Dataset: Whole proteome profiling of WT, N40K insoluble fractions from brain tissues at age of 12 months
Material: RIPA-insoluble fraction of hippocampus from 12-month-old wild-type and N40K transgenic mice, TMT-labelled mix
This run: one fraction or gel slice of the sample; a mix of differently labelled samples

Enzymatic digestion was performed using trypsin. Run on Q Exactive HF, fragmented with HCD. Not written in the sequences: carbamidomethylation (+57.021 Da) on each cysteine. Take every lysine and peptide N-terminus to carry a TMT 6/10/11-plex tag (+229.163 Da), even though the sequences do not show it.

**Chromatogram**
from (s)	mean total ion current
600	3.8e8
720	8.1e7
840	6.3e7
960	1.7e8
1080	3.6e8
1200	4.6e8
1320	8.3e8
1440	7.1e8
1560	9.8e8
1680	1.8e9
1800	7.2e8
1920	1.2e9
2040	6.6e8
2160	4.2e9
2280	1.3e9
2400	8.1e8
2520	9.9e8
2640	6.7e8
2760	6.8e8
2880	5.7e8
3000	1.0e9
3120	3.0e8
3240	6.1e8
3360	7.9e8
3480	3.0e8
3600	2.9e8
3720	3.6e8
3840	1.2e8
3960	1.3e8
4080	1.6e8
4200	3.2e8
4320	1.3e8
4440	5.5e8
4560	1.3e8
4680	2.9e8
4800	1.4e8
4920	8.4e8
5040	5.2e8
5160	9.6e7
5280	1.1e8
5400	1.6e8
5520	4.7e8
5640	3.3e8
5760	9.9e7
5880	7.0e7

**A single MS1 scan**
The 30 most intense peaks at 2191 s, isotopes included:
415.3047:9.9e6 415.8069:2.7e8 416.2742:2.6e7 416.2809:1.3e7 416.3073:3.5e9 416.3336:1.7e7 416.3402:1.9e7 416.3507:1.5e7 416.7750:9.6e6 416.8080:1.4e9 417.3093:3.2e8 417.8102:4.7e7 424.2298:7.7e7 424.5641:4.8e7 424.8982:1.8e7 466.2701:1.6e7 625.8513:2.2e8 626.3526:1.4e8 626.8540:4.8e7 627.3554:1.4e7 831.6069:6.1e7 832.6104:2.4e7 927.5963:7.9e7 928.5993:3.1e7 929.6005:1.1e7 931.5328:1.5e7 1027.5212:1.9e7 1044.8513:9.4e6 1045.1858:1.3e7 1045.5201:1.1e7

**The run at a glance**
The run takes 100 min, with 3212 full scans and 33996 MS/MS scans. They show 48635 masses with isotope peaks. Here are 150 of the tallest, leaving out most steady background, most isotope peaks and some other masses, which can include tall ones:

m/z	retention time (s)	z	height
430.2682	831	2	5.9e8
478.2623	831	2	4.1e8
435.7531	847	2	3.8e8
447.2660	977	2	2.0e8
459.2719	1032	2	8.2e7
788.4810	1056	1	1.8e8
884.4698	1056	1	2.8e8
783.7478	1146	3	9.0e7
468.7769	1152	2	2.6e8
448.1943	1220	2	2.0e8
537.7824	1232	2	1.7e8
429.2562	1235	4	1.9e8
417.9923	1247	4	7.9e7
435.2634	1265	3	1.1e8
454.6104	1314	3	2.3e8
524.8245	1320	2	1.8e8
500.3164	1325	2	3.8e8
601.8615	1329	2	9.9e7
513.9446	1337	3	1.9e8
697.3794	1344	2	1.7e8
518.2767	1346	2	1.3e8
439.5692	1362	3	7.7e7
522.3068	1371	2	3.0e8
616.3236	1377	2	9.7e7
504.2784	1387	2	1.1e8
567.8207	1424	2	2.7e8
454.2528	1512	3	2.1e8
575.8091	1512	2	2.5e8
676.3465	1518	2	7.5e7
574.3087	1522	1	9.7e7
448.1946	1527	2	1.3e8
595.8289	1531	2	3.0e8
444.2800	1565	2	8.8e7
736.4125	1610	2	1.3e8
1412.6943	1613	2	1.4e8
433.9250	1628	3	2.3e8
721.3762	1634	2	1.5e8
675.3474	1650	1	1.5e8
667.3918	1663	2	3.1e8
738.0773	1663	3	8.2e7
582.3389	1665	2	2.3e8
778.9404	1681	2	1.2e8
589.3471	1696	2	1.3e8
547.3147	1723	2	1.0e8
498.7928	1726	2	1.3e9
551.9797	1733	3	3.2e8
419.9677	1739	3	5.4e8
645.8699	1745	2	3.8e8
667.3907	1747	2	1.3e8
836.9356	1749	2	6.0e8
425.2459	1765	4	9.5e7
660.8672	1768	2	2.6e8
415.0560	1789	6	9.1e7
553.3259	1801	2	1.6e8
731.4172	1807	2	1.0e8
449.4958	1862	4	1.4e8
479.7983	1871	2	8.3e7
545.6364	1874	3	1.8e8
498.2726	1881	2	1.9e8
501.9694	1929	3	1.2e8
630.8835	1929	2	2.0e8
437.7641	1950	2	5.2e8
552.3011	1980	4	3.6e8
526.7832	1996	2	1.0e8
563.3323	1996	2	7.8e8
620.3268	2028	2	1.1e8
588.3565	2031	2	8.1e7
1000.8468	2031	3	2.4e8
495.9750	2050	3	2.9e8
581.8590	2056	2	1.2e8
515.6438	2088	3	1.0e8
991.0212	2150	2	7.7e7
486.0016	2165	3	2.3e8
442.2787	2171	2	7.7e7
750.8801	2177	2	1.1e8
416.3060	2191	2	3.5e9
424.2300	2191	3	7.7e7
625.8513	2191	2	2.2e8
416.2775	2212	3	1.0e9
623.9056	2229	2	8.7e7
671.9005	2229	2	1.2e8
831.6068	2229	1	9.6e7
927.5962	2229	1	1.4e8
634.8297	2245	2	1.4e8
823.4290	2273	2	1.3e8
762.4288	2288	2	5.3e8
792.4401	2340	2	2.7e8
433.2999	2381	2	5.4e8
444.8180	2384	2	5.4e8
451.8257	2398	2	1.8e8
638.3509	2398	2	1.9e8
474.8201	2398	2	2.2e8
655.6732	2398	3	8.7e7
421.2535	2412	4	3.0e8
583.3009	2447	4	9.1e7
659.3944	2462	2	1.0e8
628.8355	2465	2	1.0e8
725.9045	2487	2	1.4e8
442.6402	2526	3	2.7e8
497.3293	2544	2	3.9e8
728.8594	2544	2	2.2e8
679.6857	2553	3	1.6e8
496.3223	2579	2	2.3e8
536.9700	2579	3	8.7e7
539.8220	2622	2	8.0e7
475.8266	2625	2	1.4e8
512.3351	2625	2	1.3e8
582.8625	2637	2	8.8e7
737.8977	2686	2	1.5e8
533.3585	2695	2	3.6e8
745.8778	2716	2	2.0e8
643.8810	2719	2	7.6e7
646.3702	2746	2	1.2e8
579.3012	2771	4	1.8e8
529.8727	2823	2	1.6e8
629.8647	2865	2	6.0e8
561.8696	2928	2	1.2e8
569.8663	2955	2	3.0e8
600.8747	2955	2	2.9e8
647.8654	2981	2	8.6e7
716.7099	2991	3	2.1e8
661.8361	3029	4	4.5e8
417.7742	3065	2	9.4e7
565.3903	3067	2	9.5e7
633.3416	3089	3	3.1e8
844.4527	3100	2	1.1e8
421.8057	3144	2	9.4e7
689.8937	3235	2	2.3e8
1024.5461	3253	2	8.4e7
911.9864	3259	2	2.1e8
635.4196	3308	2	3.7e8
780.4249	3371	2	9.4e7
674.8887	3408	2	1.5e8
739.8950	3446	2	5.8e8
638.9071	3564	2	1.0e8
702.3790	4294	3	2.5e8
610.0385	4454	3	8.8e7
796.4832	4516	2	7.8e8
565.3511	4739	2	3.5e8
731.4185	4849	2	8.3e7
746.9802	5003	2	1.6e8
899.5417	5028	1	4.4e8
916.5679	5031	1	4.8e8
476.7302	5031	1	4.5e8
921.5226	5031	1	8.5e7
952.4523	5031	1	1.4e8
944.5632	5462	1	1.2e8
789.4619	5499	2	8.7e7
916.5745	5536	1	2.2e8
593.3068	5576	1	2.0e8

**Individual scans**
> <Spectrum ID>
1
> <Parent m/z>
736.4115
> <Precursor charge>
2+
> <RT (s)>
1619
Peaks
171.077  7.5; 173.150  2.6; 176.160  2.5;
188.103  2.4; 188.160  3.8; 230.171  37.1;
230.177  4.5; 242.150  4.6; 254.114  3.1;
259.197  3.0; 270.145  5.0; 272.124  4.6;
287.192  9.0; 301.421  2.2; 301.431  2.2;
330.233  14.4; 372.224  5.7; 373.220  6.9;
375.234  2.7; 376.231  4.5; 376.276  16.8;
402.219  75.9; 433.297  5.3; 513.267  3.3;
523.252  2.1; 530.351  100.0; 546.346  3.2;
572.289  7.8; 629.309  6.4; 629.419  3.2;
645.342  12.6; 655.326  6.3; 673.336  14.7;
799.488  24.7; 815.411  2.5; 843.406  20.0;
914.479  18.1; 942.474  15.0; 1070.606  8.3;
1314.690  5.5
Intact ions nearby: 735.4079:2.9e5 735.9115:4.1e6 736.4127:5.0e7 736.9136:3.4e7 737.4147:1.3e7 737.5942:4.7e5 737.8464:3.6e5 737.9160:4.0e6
Assignment: GDP[+15.9949]GTP[+15.9949]GVPGK
P(correct): 0.75
Annotation: 171.08 = internal P[+15.9949]G; 230.17 = cleaved tag; 254.11 = internal P[+15.9949]GT-H2O; 259.20 = a1; 270.15 = internal P[+15.9949]GV; 272.12 = internal P[+15.9949]GT; 287.19 = b1; 376.28 = y1; 402.22 = b2; 433.30 = y2; 530.35 = y3; 572.29 = b4; 629.42 = y4; 645.34 = a5; 655.33 = b5-H2O; 673.34 = b5; 799.49 = y6; 815.41 = a7; 843.41 = b7; 914.48 = a8; 942.47 = b8; 1070.61 = y9

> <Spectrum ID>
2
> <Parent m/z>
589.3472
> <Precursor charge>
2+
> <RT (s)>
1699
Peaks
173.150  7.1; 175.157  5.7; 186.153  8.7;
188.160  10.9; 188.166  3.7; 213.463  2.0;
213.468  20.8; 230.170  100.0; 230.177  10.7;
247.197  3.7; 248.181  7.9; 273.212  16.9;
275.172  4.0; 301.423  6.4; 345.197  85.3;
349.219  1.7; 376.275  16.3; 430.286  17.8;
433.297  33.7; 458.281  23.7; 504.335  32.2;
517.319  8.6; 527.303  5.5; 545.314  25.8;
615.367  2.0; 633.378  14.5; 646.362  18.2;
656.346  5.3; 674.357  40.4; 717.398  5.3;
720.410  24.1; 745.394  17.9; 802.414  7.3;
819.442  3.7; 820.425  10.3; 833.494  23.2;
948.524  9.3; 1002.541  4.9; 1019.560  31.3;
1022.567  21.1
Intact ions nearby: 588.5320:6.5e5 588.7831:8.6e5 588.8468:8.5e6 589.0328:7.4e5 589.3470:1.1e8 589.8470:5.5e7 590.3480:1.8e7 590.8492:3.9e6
Assignment: DLSEAGK
P(correct): 0.99
Annotation: 230.17 = cleaved tag; 345.20 = b1; 376.28 = y1; 430.29 = a2; 433.30 = y2; 458.28 = b2; 504.34 = y3; 517.32 = a3; 527.30 = b3-H2O; 545.31 = b3; 615.37 = y4-H2O; 633.38 = y4; 646.36 = a4; 656.35 = b4-H2O; 674.36 = b4; 717.40 = a5; 720.41 = y5; 745.39 = b5; 802.41 = b6; 833.49 = y6

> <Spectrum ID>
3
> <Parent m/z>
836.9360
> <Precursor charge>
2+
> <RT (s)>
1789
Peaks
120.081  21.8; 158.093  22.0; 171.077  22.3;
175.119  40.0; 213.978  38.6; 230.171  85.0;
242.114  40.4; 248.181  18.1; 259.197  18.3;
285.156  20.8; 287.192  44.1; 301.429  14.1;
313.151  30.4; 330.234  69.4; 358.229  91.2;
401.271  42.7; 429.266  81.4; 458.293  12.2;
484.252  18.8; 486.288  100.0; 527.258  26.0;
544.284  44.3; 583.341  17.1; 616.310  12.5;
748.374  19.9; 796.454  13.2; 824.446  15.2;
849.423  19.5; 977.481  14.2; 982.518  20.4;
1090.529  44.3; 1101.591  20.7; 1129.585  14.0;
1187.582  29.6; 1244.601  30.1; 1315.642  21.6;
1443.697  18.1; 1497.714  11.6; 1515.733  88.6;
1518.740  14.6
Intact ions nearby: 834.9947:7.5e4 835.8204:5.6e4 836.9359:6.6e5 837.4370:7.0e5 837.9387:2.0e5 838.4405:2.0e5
Assignment: GAAGPP[+15.9949]GATGFP[+15.9949]GAAGR
P(correct): 0.75
Annotation: 120.08 = Imm-F; 158.09 = y1-NH3; 171.08 = internal P[+15.9949]G; 175.12 = y1; 230.17 = cleaved tag; 242.11 = internal P[+15.9949]GA; 259.20 = a1; 287.19 = b1; 313.15 = internal P[+15.9949]GAA; 330.23 = a2; 358.23 = b2; 401.27 = a3; 429.27 = b3; 458.29 = a4; 486.29 = b4; 527.26 = y6-NH3; 544.28 = y6; 583.34 = b5; 748.37 = y8; 796.45 = a8; 824.45 = b8; 849.42 = y9; 977.48 = y11; 982.52 = b10; 1090.53 = y12; 1101.59 = a11; 1129.59 = b11; 1187.58 = y13; 1244.60 = y14; 1315.64 = y15

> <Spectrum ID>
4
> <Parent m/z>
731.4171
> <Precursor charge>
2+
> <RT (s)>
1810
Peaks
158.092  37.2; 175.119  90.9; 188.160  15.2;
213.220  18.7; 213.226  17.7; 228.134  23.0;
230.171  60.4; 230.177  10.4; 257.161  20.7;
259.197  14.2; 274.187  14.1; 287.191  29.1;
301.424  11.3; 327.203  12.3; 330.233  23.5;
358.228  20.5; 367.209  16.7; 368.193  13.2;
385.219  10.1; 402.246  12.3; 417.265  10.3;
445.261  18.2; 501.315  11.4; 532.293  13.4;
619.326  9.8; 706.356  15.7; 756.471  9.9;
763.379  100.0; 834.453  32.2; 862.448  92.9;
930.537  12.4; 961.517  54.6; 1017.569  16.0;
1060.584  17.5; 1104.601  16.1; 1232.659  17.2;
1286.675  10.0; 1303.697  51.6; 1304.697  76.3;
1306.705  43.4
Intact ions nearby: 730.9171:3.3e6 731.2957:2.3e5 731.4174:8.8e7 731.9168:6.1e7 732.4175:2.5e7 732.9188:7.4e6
Assignment: GASSSSGVVVQVR
P(correct): 0.99
Annotation: 158.09 = y1-NH3; 175.12 = y1; 228.13 = internal VQ; 230.17 = cleaved tag; 257.16 = y2-NH3; 259.20 = a1; 274.19 = y2; 287.19 = b1; 327.20 = internal VVQ; 330.23 = a2; 358.23 = b2; 385.22 = y3-NH3; 402.25 = y3; 417.27 = a3; 445.26 = b3; 501.32 = y4; 532.29 = b4; 619.33 = b5; 706.36 = b6; 756.47 = y7; 763.38 = b7; 834.45 = a8; 862.45 = b8; 930.54 = y9; 961.52 = b9; 1017.57 = y10; 1060.58 = b10; 1104.60 = y11

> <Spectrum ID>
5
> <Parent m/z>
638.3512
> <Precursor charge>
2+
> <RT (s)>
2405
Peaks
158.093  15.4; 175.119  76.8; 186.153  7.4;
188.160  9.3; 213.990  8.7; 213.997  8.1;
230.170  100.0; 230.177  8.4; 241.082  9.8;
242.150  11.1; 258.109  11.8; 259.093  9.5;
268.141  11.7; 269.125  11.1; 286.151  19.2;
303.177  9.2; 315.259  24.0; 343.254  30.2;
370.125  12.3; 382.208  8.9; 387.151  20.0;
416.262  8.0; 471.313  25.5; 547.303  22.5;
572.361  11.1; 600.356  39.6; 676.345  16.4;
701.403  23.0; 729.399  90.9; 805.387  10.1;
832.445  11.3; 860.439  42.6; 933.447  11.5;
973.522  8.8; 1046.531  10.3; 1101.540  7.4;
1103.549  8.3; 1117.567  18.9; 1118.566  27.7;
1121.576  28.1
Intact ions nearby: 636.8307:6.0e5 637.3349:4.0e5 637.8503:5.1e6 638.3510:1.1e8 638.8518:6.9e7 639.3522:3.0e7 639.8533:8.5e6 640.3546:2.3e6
Assignment: LQEEMLQR
P(correct): 0.99
Annotation: 158.09 = y1-NH3; 175.12 = y1; 230.17 = cleaved tag; 241.08 = internal EE-H2O; 242.15 = internal LQ; 258.11 = internal QE; 259.09 = internal EE; 286.15 = y2-NH3; 303.18 = y2; 315.26 = a1; 343.25 = b1; 387.15 = internal QEE; 416.26 = y3; 471.31 = b2; 547.30 = y4; 572.36 = a3; 600.36 = b3; 676.35 = y5; 701.40 = a4; 729.40 = b4; 805.39 = y6; 832.45 = a5; 860.44 = b5; 933.45 = y7; 973.52 = b6

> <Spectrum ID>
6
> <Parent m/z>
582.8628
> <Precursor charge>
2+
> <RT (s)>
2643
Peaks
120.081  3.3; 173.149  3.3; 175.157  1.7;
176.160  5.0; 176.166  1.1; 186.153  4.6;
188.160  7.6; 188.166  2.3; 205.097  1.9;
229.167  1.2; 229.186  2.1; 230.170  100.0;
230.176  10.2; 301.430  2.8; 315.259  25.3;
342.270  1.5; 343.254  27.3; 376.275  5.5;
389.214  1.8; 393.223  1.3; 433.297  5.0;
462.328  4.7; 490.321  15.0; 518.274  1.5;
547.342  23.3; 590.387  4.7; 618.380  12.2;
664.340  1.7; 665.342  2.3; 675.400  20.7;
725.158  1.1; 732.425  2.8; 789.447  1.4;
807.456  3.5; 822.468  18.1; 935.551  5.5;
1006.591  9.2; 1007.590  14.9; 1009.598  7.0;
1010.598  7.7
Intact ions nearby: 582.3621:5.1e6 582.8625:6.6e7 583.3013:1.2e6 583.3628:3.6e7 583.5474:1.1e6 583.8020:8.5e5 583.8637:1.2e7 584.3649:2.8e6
Assignment: LFGAGGGK
P(correct): 0.99
Annotation: 120.08 = Imm-F; 205.10 = internal FG; 230.17 = cleaved tag; 315.26 = a1; 343.25 = b1; 376.28 = y1; 433.30 = y2; 462.33 = a2; 490.32 = b2; 547.34 = b3; 590.39 = a4; 618.38 = b4; 675.40 = b5; 732.43 = b6; 789.45 = b7; 822.47 = y7

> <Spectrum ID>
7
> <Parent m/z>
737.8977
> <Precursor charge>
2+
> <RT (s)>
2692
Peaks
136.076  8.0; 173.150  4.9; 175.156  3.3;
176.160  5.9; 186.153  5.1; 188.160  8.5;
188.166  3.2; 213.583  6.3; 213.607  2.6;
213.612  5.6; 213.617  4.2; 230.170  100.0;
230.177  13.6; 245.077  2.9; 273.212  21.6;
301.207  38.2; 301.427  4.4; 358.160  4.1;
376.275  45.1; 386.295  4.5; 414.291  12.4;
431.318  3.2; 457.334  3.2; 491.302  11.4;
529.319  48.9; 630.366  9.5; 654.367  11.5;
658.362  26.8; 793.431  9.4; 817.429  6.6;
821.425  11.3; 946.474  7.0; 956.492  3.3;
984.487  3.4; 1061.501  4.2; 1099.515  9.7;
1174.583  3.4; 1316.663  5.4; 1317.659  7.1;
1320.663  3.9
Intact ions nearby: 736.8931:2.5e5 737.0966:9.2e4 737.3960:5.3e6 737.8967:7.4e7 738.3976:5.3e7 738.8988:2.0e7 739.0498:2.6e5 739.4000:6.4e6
Assignment: ALDEYYDK
P(correct): 0.99
Annotation: 136.08 = Imm-Y; 230.17 = cleaved tag; 245.08 = internal DE; 273.21 = a1; 301.21 = b1; 358.16 = internal LDE; 376.28 = y1; 386.30 = a2; 414.29 = b2; 491.30 = y2; 529.32 = b3; 630.37 = a4; 654.37 = y3; 658.36 = b4; 793.43 = a5; 817.43 = y4; 821.43 = b5; 946.47 = y5; 956.49 = a6; 984.49 = b6; 1061.50 = y6; 1099.52 = b7; 1174.58 = y7

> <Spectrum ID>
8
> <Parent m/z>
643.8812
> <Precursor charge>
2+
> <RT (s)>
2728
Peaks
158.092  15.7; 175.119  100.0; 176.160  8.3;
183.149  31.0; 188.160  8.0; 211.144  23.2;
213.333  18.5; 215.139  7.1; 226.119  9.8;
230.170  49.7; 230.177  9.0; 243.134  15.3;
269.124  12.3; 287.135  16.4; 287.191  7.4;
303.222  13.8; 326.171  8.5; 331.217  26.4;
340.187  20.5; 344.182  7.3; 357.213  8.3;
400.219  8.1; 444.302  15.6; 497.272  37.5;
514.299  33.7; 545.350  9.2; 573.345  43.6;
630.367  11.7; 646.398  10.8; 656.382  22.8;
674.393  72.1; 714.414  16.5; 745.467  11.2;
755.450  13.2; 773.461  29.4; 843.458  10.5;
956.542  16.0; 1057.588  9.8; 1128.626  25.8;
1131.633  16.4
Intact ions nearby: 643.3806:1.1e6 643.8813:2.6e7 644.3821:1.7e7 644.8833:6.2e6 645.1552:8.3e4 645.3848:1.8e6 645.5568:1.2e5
Assignment: TLETVPLER
P(correct): 0.99
Annotation: 158.09 = y1-NH3; 175.12 = y1; 183.15 = internal PL-CO; 211.14 = internal PL; 215.14 = internal LE-CO; 230.17 = cleaved tag; 243.13 = internal LE; 287.14 = y2-NH3; 303.22 = a1; 326.17 = internal LET-H2O; 331.22 = b1; 340.19 = internal PLE; 344.18 = internal LET; 400.22 = y3-NH3; 444.30 = b2; 497.27 = y4-NH3; 514.30 = y4; 545.35 = a3; 573.35 = b3; 646.40 = a4; 656.38 = b4-H2O; 674.39 = b4; 714.41 = y6; 745.47 = a5; 755.45 = b5-H2O; 773.46 = b5; 843.46 = y7; 956.54 = y8

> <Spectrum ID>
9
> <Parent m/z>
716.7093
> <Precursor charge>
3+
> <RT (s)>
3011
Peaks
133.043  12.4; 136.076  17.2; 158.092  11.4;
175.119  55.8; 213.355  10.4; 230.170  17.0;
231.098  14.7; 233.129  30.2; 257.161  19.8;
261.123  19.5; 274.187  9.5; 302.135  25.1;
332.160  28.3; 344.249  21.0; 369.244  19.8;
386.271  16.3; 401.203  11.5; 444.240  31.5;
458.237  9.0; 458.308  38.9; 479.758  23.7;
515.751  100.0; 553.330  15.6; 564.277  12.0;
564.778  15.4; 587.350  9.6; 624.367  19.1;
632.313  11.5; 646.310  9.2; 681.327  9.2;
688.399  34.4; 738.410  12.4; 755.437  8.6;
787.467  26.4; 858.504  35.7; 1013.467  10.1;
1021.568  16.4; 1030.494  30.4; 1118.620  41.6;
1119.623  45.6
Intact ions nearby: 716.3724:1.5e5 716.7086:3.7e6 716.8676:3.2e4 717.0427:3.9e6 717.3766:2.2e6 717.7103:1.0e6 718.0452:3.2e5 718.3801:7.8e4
Assignment: RPSANCDPYAVTEAIVR
P(correct): 0.99
Annotation: 133.04 = Imm-C(cam); 136.08 = Imm-Y; 158.09 = y1-NH3; 175.12 = y1; 230.17 = cleaved tag; 231.10 = internal TE; 233.13 = internal PY-CO; 257.16 = y2-NH3; 261.12 = internal PY; 274.19 = y2; 302.14 = internal TEA; 332.16 = internal PYA; 386.27 = b1; 401.20 = internal AVTE; 458.24 = b6++; 458.31 = y4; 515.75 = b7++; 553.33 = b3-NH3; 564.28 = b8++; 564.78 = b8++ iso1; 587.35 = y5; 624.37 = b4-NH3; 681.33 = b10++; 688.40 = y6; 738.41 = b5-NH3; 755.44 = b5; 787.47 = y7; 858.50 = y8; 1013.47 = b7-NH3; 1021.57 = y9; 1030.49 = b7; 1118.62 = y10; 1119.62 = y10 iso1

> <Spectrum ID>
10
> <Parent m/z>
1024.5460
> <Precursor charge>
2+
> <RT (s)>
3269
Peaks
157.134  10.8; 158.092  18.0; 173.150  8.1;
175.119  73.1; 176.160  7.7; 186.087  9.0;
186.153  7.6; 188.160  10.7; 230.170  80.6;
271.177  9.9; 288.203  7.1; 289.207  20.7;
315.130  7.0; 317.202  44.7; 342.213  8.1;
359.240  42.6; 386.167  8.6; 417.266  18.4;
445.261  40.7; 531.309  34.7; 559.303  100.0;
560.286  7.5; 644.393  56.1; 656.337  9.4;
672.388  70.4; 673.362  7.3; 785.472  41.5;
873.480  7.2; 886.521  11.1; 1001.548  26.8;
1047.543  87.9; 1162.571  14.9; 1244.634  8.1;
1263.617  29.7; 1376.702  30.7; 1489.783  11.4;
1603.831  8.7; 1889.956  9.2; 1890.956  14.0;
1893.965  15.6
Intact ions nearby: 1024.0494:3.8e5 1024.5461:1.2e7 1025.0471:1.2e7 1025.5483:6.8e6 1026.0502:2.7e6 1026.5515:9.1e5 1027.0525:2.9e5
Assignment: SQNIITDSSSLNAEAIR
P(correct): 0.99
Annotation: 158.09 = y1-NH3; 175.12 = y1; 186.09 = internal NA; 230.17 = cleaved tag; 271.18 = y2-NH3; 288.20 = y2; 289.21 = a1; 315.13 = internal NAE; 317.20 = b1; 342.21 = y3-NH3; 359.24 = y3; 386.17 = internal NAEA; 417.27 = a2; 445.26 = b2; 531.31 = a3; 559.30 = b3; 644.39 = a4; 656.34 = y6-NH3; 672.39 = b4; 673.36 = y6; 785.47 = b5; 873.48 = y8; 886.52 = b6; 1001.55 = b7; 1047.54 = y10; 1162.57 = y11; 1244.63 = b10-H2O; 1263.62 = y12; 1376.70 = y13; 1489.78 = b12; 1603.83 = y15

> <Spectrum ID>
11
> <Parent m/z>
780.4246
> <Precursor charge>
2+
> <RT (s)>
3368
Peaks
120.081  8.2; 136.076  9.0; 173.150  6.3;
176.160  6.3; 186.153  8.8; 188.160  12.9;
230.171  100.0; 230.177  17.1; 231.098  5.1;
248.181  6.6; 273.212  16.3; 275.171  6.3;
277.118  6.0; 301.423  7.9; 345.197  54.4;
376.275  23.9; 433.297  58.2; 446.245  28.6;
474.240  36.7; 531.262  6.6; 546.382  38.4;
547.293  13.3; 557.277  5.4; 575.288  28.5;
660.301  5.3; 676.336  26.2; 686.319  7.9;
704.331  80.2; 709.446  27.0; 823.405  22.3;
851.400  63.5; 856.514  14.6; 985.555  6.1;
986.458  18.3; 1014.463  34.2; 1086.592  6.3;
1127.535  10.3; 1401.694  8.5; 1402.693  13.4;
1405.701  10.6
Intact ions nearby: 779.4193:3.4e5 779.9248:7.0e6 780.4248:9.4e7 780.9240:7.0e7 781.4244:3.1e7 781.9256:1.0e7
Assignment: DETEFYLGK
P(correct): 0.99
Annotation: 120.08 = Imm-F; 136.08 = Imm-Y; 230.17 = cleaved tag; 231.10 = internal ET; 277.12 = internal EF; 345.20 = b1; 376.28 = y1; 433.30 = y2; 446.25 = a2; 474.24 = b2; 546.38 = y3; 547.29 = a3; 557.28 = b3-H2O; 575.29 = b3; 676.34 = a4; 686.32 = b4-H2O; 704.33 = b4; 709.45 = y4; 823.41 = a5; 851.40 = b5; 856.51 = y5; 985.56 = y6; 1014.46 = b6

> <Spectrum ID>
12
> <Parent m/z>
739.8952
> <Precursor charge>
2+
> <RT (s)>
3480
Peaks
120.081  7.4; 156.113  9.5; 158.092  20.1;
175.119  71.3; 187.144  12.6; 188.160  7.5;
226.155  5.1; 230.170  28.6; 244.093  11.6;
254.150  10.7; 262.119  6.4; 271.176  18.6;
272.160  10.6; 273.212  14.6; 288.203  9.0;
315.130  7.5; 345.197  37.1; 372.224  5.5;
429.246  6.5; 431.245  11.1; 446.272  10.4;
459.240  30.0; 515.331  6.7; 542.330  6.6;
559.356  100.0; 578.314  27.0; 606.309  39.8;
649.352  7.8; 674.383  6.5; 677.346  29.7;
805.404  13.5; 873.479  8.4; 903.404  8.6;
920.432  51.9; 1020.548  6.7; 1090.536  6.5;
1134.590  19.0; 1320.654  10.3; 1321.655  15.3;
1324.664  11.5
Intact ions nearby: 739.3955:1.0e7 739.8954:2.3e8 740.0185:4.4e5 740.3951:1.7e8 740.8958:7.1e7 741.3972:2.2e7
Assignment: DNFAQDLGTLR
P(correct): 0.99
Annotation: 120.08 = Imm-F; 158.09 = y1-NH3; 175.12 = y1; 230.17 = cleaved tag; 244.09 = internal QD; 254.15 = internal LGT-H2O; 262.12 = internal NF; 271.18 = y2-NH3; 272.16 = internal LGT; 288.20 = y2; 315.13 = internal AQD; 345.20 = b1; 372.22 = y3-NH3; 429.25 = y4-NH3; 431.25 = a2; 446.27 = y4; 459.24 = b2; 542.33 = y5-NH3; 559.36 = y5; 578.31 = a3; 606.31 = b3; 649.35 = a4; 674.38 = y6; 677.35 = b4; 805.40 = b5; 873.48 = y8; 903.40 = b6-NH3; 920.43 = b6; 1020.55 = y9; 1090.54 = b8; 1134.59 = y10

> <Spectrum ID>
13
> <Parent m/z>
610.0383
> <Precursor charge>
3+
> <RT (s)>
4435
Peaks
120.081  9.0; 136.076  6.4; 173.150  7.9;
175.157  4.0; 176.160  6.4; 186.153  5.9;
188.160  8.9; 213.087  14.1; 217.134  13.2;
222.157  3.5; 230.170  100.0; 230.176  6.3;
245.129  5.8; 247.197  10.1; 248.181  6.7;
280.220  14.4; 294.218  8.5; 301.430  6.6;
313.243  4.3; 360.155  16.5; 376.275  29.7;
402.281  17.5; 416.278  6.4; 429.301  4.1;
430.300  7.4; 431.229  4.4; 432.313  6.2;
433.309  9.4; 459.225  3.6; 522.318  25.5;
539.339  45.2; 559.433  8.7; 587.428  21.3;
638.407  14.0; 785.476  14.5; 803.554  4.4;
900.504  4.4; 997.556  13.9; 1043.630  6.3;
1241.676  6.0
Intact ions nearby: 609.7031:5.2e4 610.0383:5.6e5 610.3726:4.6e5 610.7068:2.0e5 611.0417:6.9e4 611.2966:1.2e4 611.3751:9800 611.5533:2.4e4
Assignment: KPFPDFVYK
P(correct): 0.99
Annotation: 120.08 = Imm-F; 136.08 = Imm-Y; 213.09 = internal PD; 217.13 = internal PF-CO; 230.17 = cleaved tag; 245.13 = internal PF; 294.22 = b1++; 360.16 = internal FPD; 376.28 = y1; 416.28 = b3++; 459.23 = internal PDFV; 522.32 = b5++; 539.34 = y2; 559.43 = a1; 587.43 = b1; 638.41 = y3; 785.48 = y4; 803.55 = a3; 900.50 = y5; 997.56 = y6; 1043.63 = b5; 1241.68 = y8

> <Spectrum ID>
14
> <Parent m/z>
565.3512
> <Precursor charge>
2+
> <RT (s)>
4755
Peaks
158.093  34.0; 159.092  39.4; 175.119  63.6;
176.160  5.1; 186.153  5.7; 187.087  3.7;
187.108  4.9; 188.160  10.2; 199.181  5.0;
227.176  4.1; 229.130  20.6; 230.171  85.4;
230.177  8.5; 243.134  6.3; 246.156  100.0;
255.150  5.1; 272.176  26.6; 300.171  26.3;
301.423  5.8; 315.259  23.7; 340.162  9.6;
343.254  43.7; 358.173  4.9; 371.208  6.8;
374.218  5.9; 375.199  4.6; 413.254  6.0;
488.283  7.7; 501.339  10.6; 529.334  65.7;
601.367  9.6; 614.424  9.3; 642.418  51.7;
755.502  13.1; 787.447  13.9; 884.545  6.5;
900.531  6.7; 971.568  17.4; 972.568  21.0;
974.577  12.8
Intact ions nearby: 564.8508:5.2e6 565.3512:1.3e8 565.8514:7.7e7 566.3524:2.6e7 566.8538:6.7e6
Assignment: LWIIEAR
P(correct): 0.99
Annotation: 158.09 = y1-NH3; 159.09 = Imm-W; 175.12 = y1; 199.18 = internal II-CO; 227.18 = internal II; 229.13 = y2-NH3; 230.17 = cleaved tag; 243.13 = internal IE; 246.16 = y2; 272.18 = internal WI-CO; 300.17 = internal WI; 315.26 = a1; 343.25 = b1; 358.17 = y3-NH3; 375.20 = y3; 413.25 = internal WII; 488.28 = y4; 501.34 = a2; 529.33 = b2; 601.37 = y5; 614.42 = a3; 642.42 = b3; 755.50 = b4; 787.45 = y6; 884.55 = b5

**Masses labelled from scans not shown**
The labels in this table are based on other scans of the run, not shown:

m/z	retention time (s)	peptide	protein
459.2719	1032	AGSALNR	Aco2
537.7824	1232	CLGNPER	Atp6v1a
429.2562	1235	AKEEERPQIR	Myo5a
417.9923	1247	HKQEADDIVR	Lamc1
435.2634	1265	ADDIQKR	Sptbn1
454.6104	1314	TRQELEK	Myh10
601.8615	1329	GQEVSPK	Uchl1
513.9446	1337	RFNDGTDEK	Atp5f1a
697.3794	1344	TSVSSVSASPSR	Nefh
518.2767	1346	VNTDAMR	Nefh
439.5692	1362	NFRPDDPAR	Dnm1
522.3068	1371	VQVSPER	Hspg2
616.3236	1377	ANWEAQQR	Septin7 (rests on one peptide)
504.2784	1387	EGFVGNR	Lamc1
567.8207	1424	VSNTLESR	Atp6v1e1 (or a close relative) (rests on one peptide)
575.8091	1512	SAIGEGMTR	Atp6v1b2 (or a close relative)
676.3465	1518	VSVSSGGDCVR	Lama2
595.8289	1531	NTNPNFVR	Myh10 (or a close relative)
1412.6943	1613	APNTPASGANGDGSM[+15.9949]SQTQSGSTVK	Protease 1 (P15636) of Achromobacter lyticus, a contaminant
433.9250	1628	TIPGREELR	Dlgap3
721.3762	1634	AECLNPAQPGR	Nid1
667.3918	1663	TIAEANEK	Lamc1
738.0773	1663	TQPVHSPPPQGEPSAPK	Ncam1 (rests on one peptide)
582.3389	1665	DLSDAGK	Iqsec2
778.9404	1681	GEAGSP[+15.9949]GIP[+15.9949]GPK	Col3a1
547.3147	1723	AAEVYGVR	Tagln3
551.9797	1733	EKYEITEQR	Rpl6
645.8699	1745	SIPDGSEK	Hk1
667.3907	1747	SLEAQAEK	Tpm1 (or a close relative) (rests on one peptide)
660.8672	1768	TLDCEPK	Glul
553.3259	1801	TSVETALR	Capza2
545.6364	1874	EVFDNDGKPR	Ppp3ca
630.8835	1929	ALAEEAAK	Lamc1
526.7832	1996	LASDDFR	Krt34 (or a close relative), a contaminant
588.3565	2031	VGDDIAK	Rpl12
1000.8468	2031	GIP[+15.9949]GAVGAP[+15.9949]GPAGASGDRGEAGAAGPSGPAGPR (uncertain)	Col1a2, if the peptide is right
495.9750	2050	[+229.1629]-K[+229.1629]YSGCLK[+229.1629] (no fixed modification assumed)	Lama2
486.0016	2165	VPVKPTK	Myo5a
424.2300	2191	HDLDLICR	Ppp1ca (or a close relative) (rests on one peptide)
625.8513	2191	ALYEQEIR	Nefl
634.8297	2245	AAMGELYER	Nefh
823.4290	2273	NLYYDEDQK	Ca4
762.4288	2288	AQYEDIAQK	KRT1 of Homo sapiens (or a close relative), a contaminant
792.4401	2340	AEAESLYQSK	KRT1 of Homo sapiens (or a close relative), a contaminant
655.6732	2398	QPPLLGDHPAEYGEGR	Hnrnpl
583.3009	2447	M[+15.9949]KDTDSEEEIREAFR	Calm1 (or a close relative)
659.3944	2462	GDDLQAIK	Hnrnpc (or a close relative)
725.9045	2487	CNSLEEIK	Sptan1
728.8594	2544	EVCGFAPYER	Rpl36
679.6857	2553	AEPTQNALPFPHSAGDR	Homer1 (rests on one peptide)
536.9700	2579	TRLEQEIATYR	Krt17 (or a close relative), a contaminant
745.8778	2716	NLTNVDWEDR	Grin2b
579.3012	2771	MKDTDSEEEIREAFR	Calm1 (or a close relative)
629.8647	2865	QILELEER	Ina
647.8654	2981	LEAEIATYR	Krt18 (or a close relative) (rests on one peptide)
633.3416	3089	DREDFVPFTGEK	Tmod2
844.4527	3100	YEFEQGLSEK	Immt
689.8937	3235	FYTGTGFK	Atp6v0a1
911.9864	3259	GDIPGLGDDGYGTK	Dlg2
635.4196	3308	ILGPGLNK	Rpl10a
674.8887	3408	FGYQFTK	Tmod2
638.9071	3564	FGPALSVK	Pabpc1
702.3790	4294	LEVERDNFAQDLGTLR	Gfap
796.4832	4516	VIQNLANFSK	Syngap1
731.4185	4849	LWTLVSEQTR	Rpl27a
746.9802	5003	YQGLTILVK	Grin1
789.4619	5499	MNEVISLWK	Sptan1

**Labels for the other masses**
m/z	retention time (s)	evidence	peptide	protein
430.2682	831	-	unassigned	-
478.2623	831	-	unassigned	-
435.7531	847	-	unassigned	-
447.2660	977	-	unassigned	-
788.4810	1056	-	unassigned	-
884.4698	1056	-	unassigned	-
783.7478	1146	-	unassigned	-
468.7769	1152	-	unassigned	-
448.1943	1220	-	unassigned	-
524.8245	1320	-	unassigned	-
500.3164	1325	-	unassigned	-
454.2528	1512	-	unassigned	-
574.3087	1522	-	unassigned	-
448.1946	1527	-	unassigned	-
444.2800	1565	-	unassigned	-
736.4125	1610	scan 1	GDP[+15.9949]GTP[+15.9949]GVPGK (uncertain)	Col4a1, if the peptide is right
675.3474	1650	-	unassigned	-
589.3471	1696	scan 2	DLSEAGK	Iqsec1
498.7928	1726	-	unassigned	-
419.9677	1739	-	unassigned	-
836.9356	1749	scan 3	GAAGPP[+15.9949]GATGFP[+15.9949]GAAGR (uncertain)	Col1a1, if the peptide is right
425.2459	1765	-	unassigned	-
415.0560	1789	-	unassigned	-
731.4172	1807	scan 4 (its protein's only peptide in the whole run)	GASSSSGVVVQVR	Stum (rests on one peptide)
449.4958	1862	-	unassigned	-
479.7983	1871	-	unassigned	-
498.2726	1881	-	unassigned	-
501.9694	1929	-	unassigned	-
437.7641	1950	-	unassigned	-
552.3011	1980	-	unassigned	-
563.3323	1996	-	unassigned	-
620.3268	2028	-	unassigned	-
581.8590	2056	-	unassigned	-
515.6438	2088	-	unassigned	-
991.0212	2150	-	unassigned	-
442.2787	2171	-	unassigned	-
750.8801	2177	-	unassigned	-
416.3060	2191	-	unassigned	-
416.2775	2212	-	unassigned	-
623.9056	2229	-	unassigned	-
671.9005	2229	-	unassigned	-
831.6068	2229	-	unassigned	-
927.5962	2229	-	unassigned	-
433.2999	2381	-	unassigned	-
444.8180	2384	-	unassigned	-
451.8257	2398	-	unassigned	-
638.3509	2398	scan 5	LQEEMLQR	Vim
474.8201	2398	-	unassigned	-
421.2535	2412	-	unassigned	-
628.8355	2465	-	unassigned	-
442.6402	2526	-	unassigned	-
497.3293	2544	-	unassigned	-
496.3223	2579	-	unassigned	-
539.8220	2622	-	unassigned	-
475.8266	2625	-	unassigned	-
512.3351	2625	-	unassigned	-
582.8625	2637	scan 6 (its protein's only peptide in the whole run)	LFGAGGGK	Chmp4b (rests on one peptide)
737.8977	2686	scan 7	ALDEYYDK	Atp6v1a
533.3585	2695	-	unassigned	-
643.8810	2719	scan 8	TLETVPLER	Hnrnpa2b1
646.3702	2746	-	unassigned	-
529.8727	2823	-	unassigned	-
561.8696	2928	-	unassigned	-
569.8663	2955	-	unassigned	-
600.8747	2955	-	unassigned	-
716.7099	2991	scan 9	RPSANCDPYAVTEAIVR	Glul
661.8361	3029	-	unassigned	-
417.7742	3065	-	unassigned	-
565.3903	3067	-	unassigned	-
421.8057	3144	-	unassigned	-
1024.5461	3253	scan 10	SQNIITDSSSLNAEAIR	Sptbn1
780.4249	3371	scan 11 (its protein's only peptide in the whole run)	DETEFYLGK	Rpl35a (rests on one peptide)
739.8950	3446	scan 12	DNFAQDLGTLR	Gfap
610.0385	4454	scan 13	KPFPDFVYK	Dpysl2
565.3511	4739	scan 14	LWIIEAR	Syngap1
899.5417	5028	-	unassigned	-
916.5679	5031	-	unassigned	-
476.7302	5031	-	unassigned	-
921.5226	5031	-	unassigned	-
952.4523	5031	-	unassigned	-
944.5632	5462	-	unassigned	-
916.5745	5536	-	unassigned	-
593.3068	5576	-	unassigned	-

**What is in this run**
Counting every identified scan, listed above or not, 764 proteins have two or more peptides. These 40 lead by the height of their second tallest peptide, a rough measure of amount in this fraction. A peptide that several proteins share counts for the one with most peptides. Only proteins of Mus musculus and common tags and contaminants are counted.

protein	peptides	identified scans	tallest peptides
Ras/Rap GTPase-activating protein SynGAP (Syngap1, F6SEU4)	15	102	7.8e8 4.4e8 3.5e8
Keratin, type II cytoskeletal 1 (KRT1, P04264, Homo sapiens), a common contaminant	11	25	5.3e8 2.7e8 3.1e6
Glial fibrillary acidic protein (Gfap, P03995)	16	53	5.8e8 2.5e8 2.9e7
Myosin-10 (Myh10, Q61879)	13	37	3.0e8 2.3e8 4.2e7
Glutamine synthetase (Glul, P15105)	6	12	2.6e8 2.1e8 1.6e7
Laminin subunit gamma-1 (Lamc1, P02468)	11	35	3.1e8 2.0e8 1.1e8
Unconventional myosin-Va (Myo5a, Q99104)	18	32	2.3e8 1.9e8 7.4e7
Tropomodulin-2 (Tmod2, Q9JKK7)	5	19	3.1e8 1.5e8 2.1e7
V-type proton ATPase catalytic subunit A (Atp6v1a, P50516)	7	11	1.7e8 1.5e8 1.9e7
Neurofilament heavy polypeptide (Nefh, P19246)	4	29	1.7e8 1.4e8 1.3e8
Protease 1 (P15636, Achromobacter lyticus), a common contaminant	7	25	4.3e8 1.4e8 8.0e6
Spectrin beta chain, non-erythrocytic 1 (Sptbn1, Q62261)	8	26	1.1e8 1.1e8 8.4e7
Spectrin alpha chain, non-erythrocytic 1 (Sptan1, P16546)	12	33	1.4e8 8.7e7 4.1e7
Collagen alpha-2(I) chain (Col1a2, Q01149)	7	22	2.4e8 7.7e7 7.4e7
Laminin subunit alpha-2 (Lama2, Q60675)	8	13	2.9e8 7.5e7 9.6e6
Aconitate hydratase, mitochondrial (Aco2, Q99KI0)	3	5	8.2e7 6.9e7 5.2e5
Basement membrane-specific heparan sulfate proteoglycan core protein (Hspg2, Q05793)	12	25	3.0e8 6.2e7 6.2e7
Glutamate receptor ionotropic, NMDA 1 (Grin1, P35438)	5	12	1.6e8 5.8e7 5.1e6
Stress-70 protein, mitochondrial (Hspa9, P38647)	4	8	6.2e7 5.1e7 7.3e6
Voltage-dependent calcium channel subunit alpha-2/delta-1 (Cacna2d1, O08532)	2	5	7.4e7 4.8e7
Sorbin and SH3 domain-containing protein 2 (Sorbs2, Q3UTJ2)	5	11	5.7e7 4.4e7 1.1e7
AP-2 complex subunit mu (Ap2m1, P84091)	4	25	1.8e8 4.0e7 1.2e7
Actin-binding LIM protein 1 (Ablim1, Q8K4G5)	6	13	5.7e7 4.0e7 2.7e6
Sodium/potassium-transporting ATPase subunit alpha-1 (Atp1a1, Q8VDN2)	2	6	6.5e7 4.0e7
Tubulin beta-4A chain (Tubb4a, Q9D6F9) (or a close relative)	11	104	4.9e8 3.8e7 1.5e6
Dihydropyrimidinase-related protein 2 (Dpysl2, A0AAQ4VMY7)	6	27	8.8e7 3.5e7 8.4e6
Disks large homolog 2 (Dlg2, Q91XM9)	6	28	2.1e8 3.2e7 7.2e6
Alpha-internexin (Ina, P46660)	6	14	6.0e8 3.0e7 2.5e6
Tenascin-R (Tnr, Q8BYI9)	4	10	5.8e7 2.9e7 4.0e6
Protein phosphatase 3 catalytic subunit alpha (Ppp3ca, P63328)	2	7	1.8e8 2.9e7
Arf-GAP with GTPase, ANK repeat and PH domain-containing protein 2 (Agap2, Q3UHD9)	2	4	3.5e7 2.9e7
Clathrin heavy chain 1 (Cltc, Q68FD5)	20	38	3.4e7 2.8e7 3.6e6
Unconventional myosin-VI (Myo6, Q64331)	4	10	3.3e7 2.8e7 5.6e6
Myosin-9 (Myh9, Q8VDD5)	3	15	2.9e7 2.7e7 2.2e6
Disks large-associated protein 1 (Dlgap1, Q9D415)	8	27	2.5e7 2.5e7 2.4e7
Guanine nucleotide-binding protein G(o) subunit alpha (Gnao1, P18872)	6	15	4.5e7 2.3e7 1.4e7
Plectin (Plec, Q9QXS1)	13	30	3.0e7 2.2e7 1.8e7
Actin, cytoplasmic 2 (Actg1, P63260) (or a close relative)	16	46	2.8e7 2.1e7 1.5e7
Protein bassoon (Bsn, O88737)	8	17	2.2e7 2.0e7 1.3e7
Aspartate aminotransferase, mitochondrial (Got2, P05202)	3	11	2.4e7 2.0e7 8.4e6